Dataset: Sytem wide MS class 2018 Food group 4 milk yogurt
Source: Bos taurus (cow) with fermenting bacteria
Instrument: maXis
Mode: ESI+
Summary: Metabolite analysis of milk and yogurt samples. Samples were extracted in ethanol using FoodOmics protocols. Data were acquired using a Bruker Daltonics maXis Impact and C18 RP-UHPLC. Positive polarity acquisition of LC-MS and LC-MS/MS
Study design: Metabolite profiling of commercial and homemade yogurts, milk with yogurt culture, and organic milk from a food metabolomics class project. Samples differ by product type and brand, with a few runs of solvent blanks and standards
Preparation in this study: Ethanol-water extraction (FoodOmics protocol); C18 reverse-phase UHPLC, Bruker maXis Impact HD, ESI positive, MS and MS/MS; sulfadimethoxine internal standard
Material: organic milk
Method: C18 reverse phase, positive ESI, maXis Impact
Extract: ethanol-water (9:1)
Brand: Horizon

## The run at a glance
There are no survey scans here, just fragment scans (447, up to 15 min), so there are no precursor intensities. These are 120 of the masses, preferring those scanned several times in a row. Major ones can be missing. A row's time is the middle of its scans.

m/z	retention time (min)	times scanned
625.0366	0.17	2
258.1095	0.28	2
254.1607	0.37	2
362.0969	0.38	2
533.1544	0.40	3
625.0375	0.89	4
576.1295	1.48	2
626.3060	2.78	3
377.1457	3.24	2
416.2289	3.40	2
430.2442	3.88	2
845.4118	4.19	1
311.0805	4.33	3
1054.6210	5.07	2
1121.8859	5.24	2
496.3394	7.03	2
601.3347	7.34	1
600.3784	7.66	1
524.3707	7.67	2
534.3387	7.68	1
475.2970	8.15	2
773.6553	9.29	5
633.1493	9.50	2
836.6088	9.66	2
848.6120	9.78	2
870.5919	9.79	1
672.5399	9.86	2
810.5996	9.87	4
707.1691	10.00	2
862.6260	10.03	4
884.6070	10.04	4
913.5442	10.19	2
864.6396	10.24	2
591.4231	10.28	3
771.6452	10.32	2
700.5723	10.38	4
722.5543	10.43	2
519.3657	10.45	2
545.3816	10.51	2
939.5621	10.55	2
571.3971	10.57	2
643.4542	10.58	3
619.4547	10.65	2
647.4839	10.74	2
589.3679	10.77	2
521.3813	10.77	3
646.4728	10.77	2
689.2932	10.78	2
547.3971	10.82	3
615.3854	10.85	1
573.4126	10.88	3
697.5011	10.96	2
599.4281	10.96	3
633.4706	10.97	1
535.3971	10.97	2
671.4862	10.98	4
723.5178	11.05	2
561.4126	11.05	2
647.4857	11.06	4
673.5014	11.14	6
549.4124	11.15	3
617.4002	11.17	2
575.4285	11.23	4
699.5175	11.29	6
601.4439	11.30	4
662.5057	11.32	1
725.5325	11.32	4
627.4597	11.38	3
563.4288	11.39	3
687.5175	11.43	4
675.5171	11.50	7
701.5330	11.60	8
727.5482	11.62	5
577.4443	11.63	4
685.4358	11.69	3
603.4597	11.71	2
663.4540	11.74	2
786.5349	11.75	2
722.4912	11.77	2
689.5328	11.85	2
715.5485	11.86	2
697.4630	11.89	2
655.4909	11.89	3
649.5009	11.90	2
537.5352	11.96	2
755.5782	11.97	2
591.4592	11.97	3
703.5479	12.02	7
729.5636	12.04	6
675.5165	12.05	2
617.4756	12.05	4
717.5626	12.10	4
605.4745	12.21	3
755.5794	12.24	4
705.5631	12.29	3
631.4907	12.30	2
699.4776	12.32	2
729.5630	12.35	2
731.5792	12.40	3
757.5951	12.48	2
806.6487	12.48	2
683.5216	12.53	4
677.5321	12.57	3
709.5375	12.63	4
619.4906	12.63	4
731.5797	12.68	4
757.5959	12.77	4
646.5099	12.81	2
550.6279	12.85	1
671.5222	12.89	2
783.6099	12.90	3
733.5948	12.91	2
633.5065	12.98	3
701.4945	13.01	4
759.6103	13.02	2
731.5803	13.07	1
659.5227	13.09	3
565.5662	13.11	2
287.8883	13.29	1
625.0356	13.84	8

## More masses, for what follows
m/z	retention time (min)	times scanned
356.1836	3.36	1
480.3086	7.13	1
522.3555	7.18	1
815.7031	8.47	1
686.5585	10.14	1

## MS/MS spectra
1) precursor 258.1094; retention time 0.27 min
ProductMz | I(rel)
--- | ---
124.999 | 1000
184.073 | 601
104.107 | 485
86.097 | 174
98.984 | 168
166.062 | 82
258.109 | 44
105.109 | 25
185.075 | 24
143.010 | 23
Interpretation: Neutral formula C8H20NO6P ([M+H]+); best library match Glycero-3-phosphocholine, SMILES C[N+](C)(C)CCOP(=O)([O-])OCC(O)CO.
Annotated peaks:
86.097 = C5H12N+
98.984 = H4O4P+
104.107 = C5H14NO+ choline
124.999 = C2H6O4P+
166.062 = C5H13NO3P+
184.073 = C5H15NO4P+ phosphocholine head group
258.109 = C8H21NO6P+ (precursor)

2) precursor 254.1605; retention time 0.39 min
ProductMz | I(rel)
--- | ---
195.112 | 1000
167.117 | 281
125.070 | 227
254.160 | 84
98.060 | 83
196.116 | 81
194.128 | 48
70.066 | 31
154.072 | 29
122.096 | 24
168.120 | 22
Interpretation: Tentatively Verpacamide A, NC(N)=NCCCC1NC(=O)C2CCCN2C1=O or a related isomer (C11H19N5O2, [M+H]+). Confidence 0.68. Class: Carboxylic acids and derivatives.
Annotated peaks:
98.060 = C5H8NO+
125.070 = C6H9N2O+
167.117 = C9H15N2O+
194.128 = C10H16N3O+
195.112 = C10H15N2O2+
254.160 = C11H20N5O2+ (precursor)

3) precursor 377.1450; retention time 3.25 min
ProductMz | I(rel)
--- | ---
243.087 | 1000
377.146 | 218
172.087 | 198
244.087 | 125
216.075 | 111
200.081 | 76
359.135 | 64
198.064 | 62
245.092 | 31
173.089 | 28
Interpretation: C17H20N4O6, seen as [M+H]+. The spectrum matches Riboflavin, c1(=O)nc2n(CC(O)C(O)C(O)CO)c3cc(C)c(C)cc3nc-2c(=O)[nH]1 (MSI level 2).
Annotated peaks:
172.087 = C10H10N3+
200.081 = C11H10N3O+
359.135 = C17H19N4O5+
377.146 = C17H21N4O6+ (precursor)

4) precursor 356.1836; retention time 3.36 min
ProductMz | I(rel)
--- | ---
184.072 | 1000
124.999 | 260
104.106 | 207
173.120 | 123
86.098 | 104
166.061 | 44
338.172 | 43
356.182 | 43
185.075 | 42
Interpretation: Likely the lipid LPC 6:0 (C14H30NO7P, [M+H]+). Confidence 0.75.
Annotated peaks:
104.106 = C5H14NO+
124.999 = C2H6O4P+
173.120 = C12H15N+•
184.072 = C5H15NO4P+
338.172 = C14H29NO6P+
356.182 = C14H31NO7P+ (precursor)

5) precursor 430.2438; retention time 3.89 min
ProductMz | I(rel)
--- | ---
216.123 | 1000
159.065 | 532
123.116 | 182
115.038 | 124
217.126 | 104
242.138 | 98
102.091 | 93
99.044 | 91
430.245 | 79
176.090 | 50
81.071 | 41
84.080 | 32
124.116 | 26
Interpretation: Likely COC(=O)CCC(=O)OCCN1C(C)(C)CC(OC(=O)CCC(=O)OC)CC1(C)C (C21H35NO8, [M+H]+). Confidence 0.78. Class: Carboxylic acids and derivatives.
Chance of each structure for C21H35NO8 [M+H]+:
COC(=O)CCC(=O)OCCN1C(C)(C)CC(OC(=O)CCC(=O)OC)CC1(C)C (78%)
something else (22%)
Annotated peaks:
99.044 = C5H7O2+
102.091 = C5H12NO+
115.038 = C5H7O3+
159.065 = C7H11O4+
216.123 = C10H18NO4+
242.138 = C12H20NO4+
430.245 = C21H36NO8+ (precursor)

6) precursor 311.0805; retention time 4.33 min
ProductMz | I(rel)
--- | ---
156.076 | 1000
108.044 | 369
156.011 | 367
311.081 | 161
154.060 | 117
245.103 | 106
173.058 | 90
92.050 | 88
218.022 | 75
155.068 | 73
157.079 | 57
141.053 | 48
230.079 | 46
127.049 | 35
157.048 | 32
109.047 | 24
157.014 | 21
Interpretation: Likely Sulfadimethoxine, COc1cc(NS(=O)(=O)c2ccc(N)cc2)nc(OC)n1 (C12H14N4O4S, [M+H]+). Confidence 0.79. Class: Benzene and substituted derivatives.
Chance of each structure for C12H14N4O4S [M+H]+:
Sulfadimethoxine, COc1cc(NS(=O)(=O)c2ccc(N)cc2)nc(OC)n1 (79%)
sulphamoprine, COc1cc(OC)nc(NS(=O)(=O)c2ccc(N)cc2)n1 (9%)
Sulfadoxine, COc1ncnc(NS(=O)(=O)c2ccc(N)cc2)c1OC (5%)
something else (7%)
Annotated peaks:
92.050 = C6H6N+
108.044 = C6H6NO+
154.060 = C6H8N3O2+
156.011 = C6H6NO2S+
156.076 = C6H10N3O2+
218.022 = C6H8N3O4S+
245.103 = C12H13N4O2+
311.081 = C12H15N4O4S+ (precursor)

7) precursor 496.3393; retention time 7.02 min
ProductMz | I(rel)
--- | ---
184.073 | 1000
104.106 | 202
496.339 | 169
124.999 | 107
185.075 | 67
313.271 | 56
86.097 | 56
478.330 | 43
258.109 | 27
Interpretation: [M+H]+ of LPC 16:0, C24H50NO7P (rule-based lipid annotation). The spectrum gives chain length, not branching or attachment site.
Annotated peaks:
86.097 = C5H12N+
104.106 = C5H14NO+
124.999 = C2H6O4P+
184.073 = C5H15NO4P+
478.330 = C24H49NO6P+
496.339 = C24H51NO7P+ (precursor)

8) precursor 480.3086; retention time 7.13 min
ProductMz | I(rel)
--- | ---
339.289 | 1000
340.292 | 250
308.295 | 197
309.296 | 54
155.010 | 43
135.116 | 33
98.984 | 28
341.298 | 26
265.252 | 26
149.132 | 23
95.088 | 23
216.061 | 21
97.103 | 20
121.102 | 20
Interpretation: [M+H]+ of LPE 18:1, C23H46NO7P (rule-based lipid annotation).
Annotated peaks:
155.010 = C3H8O5P+
308.295 = C20H38NO+
339.289 = C21H39O3+

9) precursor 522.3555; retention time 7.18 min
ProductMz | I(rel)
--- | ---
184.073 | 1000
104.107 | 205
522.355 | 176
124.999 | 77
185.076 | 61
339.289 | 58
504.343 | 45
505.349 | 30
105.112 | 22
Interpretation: Level 3: LPC 18:1 | C26H52NO7P | [M+H]+. The chain is known only by its carbons and double bonds.
Annotated peaks:
104.107 = C5H14NO+
124.999 = C2H6O4P+
184.073 = C5H15NO4P+
339.289 = C21H39O3+
504.343 = C26H51NO6P+
522.355 = C26H53NO7P+ (precursor)

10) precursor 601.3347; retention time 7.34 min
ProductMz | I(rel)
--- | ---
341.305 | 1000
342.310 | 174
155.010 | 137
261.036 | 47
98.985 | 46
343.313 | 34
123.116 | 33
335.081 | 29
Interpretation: Likely the lipid LPI 18:0 (C27H53O12P, [M+H]+). Confidence 0.77.
Annotated peaks:
98.985 = H4O4P+
155.010 = C3H8O5P+
261.036 = C6H14O9P+
341.305 = C21H41O3+

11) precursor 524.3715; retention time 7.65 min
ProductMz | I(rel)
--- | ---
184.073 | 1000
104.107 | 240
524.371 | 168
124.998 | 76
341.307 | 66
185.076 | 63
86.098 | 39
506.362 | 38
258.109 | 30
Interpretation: LPC 18:0, C26H54NO7P, [M+H]+; lysophosphatidylcholine by its class-specific fragments. Branching and the place of the chain on the backbone are not determined.
Annotated peaks:
104.107 = C5H14NO+
184.073 = C5H15NO4P+
524.371 = C26H55NO7P+ (precursor)

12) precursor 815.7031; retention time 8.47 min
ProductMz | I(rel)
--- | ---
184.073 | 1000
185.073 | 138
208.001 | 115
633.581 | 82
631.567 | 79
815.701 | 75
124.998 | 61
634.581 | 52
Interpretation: [M+H]+ of SM 42:1;O2, C47H95N2O6P (rule-based lipid annotation).
Annotated peaks:
124.998 = C4HN2O3+
184.073 = C5H15NO4P+
208.001 = C5H7NO6P+
815.701 = C47H96N2O6P+ (precursor)

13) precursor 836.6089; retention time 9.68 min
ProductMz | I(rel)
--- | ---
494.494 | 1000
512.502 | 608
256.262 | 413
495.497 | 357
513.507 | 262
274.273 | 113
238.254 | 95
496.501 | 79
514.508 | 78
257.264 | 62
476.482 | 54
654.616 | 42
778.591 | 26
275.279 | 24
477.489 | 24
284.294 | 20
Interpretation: Likely the lipid Hex2Cer 32:0;O2 (C44H85NO13, [M+H]+). Confidence 0.73.
Annotated peaks:
256.262 = C16H34NO+
274.273 = C16H36NO2+
476.482 = C32H62NO+
494.494 = C32H64NO2+
512.502 = C32H66NO3+

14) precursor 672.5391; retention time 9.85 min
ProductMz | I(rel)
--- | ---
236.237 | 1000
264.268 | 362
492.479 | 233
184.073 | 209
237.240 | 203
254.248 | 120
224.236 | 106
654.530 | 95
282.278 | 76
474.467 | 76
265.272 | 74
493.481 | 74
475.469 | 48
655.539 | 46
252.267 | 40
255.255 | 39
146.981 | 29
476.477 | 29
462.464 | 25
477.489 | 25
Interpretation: hexosylceramide; HexCer 32:1;O2; C38H73NO8; [M+H]+.
Annotated peaks:
224.236 = C15H30N+
236.237 = C16H30N+
254.248 = C16H32NO+
264.268 = C18H34N+
282.278 = C18H36NO+
474.467 = C32H60NO+
654.530 = C38H72NO7+

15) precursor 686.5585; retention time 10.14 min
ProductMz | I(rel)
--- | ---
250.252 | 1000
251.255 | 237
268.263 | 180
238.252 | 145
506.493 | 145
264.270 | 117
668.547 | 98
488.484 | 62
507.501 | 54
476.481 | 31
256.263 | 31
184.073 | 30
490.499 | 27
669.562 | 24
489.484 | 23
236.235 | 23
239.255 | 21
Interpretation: Tentatively the lipid HexCer 33:1;O2 (C39H75NO8, [M+H]+). Confidence 0.56.
Annotated peaks:
238.252 = C16H32N+
250.252 = C17H32N+
268.263 = C17H34NO+
488.484 = C33H62NO+
506.493 = C33H64NO2+
668.547 = C39H74NO7+

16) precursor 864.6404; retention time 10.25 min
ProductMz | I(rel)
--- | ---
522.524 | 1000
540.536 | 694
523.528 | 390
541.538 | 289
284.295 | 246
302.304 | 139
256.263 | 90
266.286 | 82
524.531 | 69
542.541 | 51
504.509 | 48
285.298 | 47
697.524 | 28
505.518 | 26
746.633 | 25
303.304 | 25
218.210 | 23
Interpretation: Tentatively the lipid Hex2Cer 34:0;O2 (C46H89NO13, [M+H]+). Confidence 0.63.
Annotated peaks:
256.263 = C16H34NO+
284.295 = C18H38NO+
302.304 = C18H40NO2+
522.524 = C34H68NO2+
540.536 = C34H70NO3+

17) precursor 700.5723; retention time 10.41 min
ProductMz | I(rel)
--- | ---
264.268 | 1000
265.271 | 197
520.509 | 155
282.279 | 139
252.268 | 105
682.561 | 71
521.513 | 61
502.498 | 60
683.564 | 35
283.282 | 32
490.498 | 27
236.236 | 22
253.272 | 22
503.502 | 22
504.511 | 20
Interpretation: Level 3: HexCer 18:1;O2/16:0 | C40H77NO8 | [M+H]+. Double-bond positions are not determined.
Annotated peaks:
252.268 = C17H34N+
264.268 = C18H34N+
282.279 = C18H36NO+
502.498 = C34H64NO+
520.509 = C34H66NO2+
682.561 = C40H76NO7+

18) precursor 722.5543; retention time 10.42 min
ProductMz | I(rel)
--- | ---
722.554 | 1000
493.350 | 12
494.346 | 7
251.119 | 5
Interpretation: Elutes with scan 17, and together they fit one molecule, C40H77NO8, as [M+H]+ there and [M+Na]+ here. Tentatively the lipid HexCer 34:1;O2 (C40H77NO8, [M+Na]+). Another ion of the same compound would help confirm this. Confidence 0.58.
Annotated peaks:
493.350 = C27H50NaO6+
494.346 = C26H49NNaO6+
722.554 = C40H77NNaO8+ (precursor)

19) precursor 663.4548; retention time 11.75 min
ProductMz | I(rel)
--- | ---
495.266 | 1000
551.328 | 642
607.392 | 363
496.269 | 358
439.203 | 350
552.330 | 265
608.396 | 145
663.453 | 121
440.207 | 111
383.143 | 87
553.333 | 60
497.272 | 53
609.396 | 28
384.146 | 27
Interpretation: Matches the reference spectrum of Tris(2,4-di-tert-butylphenyl)phosphate. Formula C42H63O4P, ion [M+H]+, structure c1(C(C)(C)C)cc(C(C)(C)C)ccc1OP(=O)(Oc1ccc(C(C)(C)C)cc1C(C)(C)C)Oc1ccc(C(C)(C)C)cc1C(C)(C)C.
Annotated peaks:
439.203 = C26H32O4P+
495.266 = C30H40O4P+
551.328 = C34H48O4P+
607.392 = C38H56O4P+
663.453 = C42H64O4P+ (precursor)

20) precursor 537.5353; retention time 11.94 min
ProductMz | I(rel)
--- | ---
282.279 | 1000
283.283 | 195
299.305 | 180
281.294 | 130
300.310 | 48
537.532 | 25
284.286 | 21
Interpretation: Tentatively N-[2-(hexadecanoylamino)ethyl]hexadecanamide, CCCCCCCCCCCCCCCC(=O)NCCNC(=O)CCCCCCCCCCCCCCC or a related isomer (C34H68N2O2, [M+H]+). Confidence 0.68. Class: Fatty Acyls.
Annotated peaks:
281.294 = C18H37N2+
282.279 = C18H36NO+
299.305 = C18H39N2O+
537.532 = C34H69N2O2+ (precursor)

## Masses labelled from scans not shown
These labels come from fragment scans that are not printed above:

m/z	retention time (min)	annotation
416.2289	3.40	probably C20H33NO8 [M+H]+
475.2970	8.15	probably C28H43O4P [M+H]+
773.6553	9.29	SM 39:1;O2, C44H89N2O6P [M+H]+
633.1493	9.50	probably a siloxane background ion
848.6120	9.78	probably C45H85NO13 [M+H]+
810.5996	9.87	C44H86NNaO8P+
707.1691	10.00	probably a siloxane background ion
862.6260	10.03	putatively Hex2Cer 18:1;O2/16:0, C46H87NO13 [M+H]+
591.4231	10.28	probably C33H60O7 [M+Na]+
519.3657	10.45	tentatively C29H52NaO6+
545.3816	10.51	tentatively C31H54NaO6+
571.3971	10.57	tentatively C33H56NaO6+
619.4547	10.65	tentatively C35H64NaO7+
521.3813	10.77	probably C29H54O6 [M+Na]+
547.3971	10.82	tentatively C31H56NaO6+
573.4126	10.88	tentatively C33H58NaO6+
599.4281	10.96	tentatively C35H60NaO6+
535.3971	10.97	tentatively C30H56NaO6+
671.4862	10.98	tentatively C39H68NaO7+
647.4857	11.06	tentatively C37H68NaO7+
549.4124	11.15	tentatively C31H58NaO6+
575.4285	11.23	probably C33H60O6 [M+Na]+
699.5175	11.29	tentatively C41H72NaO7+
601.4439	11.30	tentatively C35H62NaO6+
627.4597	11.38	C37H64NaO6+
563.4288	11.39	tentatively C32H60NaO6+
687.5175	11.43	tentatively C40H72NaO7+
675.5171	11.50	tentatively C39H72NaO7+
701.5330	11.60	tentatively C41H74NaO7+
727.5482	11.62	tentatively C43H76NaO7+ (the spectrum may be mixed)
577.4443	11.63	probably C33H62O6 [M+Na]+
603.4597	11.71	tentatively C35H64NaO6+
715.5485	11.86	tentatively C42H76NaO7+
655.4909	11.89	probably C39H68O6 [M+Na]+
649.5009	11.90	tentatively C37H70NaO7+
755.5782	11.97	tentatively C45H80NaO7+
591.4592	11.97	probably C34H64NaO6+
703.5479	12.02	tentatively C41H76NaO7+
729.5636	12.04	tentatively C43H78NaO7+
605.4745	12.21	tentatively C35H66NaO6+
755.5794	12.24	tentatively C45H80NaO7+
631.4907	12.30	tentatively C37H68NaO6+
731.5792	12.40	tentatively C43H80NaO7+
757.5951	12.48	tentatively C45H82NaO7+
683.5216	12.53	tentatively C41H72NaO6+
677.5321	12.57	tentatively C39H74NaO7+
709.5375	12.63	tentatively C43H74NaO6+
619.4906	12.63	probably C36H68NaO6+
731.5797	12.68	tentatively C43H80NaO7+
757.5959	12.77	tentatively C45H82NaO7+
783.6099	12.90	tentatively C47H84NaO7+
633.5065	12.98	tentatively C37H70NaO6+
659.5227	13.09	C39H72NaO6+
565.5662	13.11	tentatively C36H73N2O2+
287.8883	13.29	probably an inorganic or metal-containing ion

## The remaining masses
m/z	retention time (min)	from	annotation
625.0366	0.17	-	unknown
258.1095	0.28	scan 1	putatively Glycero-3-phosphocholine, C8H20NO6P [M+H]+
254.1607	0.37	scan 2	tentatively Verpacamide A or an isomer, C11H19N5O2 [M+H]+
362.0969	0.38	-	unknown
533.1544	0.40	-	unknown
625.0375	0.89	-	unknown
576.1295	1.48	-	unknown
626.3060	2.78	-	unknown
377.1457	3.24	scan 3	putatively Riboflavin, C17H20N4O6 [M+H]+
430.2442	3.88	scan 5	likely COC(=O)CCC(=O)OCCN1C(C)(C)CC(OC(=O)CCC(=O)OC)CC1(C)C, C21H35NO8 [M+H]+, usually a lab contaminant
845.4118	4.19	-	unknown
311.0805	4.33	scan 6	likely Sulfadimethoxine, C12H14N4O4S [M+H]+, often an added standard
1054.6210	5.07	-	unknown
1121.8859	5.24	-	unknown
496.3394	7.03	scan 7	LPC 16:0, C24H50NO7P [M+H]+
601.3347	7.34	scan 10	likely LPI 18:0, C27H53O12P [M+H]+
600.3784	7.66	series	likely an ethoxylated polymer, in a series with steps of C2H4O
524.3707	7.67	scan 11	LPC 18:0, C26H54NO7P [M+H]+
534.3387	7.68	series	likely an ethoxylated polymer, in a series with steps of C2H4O
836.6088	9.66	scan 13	likely Hex2Cer 32:0;O2, C44H85NO13 [M+H]+
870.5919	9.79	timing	probably [M+Na]+ of the molecule that gives 848.6120 (C45H85NO13)
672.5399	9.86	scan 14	HexCer 32:1;O2, C38H73NO8 [M+H]+
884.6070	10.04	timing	probably [M+Na]+ of the molecule that gives 862.6260 (putatively Hex2Cer 18:1;O2/16:0)
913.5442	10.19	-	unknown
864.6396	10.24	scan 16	tentatively Hex2Cer 34:0;O2, C46H89NO13 [M+H]+
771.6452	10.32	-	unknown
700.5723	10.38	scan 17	HexCer 18:1;O2/16:0, C40H77NO8 [M+H]+
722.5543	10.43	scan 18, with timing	probably [M+Na]+ of the molecule that gives 700.5723 (HexCer 18:1;O2/16:0)
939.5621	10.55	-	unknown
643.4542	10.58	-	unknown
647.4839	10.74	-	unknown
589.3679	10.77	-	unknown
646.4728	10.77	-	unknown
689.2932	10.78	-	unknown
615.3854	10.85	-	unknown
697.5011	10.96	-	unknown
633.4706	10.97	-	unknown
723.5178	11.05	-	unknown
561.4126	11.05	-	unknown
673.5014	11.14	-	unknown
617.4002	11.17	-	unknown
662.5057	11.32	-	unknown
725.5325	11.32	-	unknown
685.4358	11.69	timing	probably [M+Na]+ of the molecule that gives 663.4540 (putatively Tris(2,4-di-tert-butylphenyl)phosphate), usually a lab contaminant
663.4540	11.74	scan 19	putatively Tris(2,4-di-tert-butylphenyl)phosphate, C42H63O4P [M+H]+, usually a lab contaminant
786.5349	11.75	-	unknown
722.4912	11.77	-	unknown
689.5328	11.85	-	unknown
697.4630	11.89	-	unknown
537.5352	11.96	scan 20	tentatively N-[2-(hexadecanoylamino)ethyl]hexadecanamide or an isomer, C34H68N2O2 [M+H]+, usually a lab contaminant
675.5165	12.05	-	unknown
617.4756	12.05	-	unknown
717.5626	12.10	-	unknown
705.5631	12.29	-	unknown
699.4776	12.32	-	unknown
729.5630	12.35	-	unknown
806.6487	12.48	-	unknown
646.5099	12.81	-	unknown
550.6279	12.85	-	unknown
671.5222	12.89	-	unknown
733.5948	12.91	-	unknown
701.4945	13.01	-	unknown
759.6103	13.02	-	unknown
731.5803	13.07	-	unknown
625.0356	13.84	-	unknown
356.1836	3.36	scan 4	likely LPC 6:0, C14H30NO7P [M+H]+
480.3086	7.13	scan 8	LPE 18:1, C23H46NO7P [M+H]+
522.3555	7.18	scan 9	LPC 18:1, C26H52NO7P [M+H]+
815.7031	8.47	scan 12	SM 42:1;O2, C47H95N2O6P [M+H]+
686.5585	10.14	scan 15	tentatively HexCer 33:1;O2, C39H75NO8 [M+H]+

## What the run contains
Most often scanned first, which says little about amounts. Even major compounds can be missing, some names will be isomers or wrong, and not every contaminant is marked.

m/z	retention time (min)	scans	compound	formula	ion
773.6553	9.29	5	SM 39:1;O2	C44H89N2O6P	[M+H]+
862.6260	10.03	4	putatively Hex2Cer 18:1;O2/16:0	C46H87NO13	[M+H]+
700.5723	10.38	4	HexCer 18:1;O2/16:0	C40H77NO8	[M+H]+
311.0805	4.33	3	likely Sulfadimethoxine, often an added standard	C12H14N4O4S	[M+H]+
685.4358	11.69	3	putatively Tris(2,4-di-tert-butylphenyl)phosphate, usually a lab contaminant	C42H63O4P	probably [M+Na]+
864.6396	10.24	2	tentatively Hex2Cer 34:0;O2	C46H89NO13	[M+H]+
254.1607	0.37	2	tentatively Verpacamide A or an isomer	C11H19N5O2	[M+H]+
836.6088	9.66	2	likely Hex2Cer 32:0;O2	C44H85NO13	[M+H]+
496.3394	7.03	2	LPC 16:0	C24H50NO7P	[M+H]+
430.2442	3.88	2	likely COC(=O)CCC(=O)OCCN1C(C)(C)CC(OC(=O)CCC(=O)OC)CC1(C)C, usually a lab contaminant	C21H35NO8	[M+H]+
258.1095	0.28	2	putatively Glycero-3-phosphocholine	C8H20NO6P	[M+H]+
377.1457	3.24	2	putatively Riboflavin	C17H20N4O6	[M+H]+
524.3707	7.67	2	LPC 18:0	C26H54NO7P	[M+H]+
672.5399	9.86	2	HexCer 32:1;O2	C38H73NO8	[M+H]+
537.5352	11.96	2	tentatively N-[2-(hexadecanoylamino)ethyl]hexadecanamide or an isomer, usually a lab contaminant	C34H68N2O2	[M+H]+
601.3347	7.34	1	likely LPI 18:0	C27H53O12P	[M+H]+
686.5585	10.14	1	tentatively HexCer 33:1;O2	C39H75NO8	[M+H]+
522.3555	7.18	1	LPC 18:1	C26H52NO7P	[M+H]+
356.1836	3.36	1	likely LPC 6:0	C14H30NO7P	[M+H]+
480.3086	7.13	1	LPE 18:1	C23H46NO7P	[M+H]+
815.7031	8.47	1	SM 42:1;O2	C47H95N2O6P	[M+H]+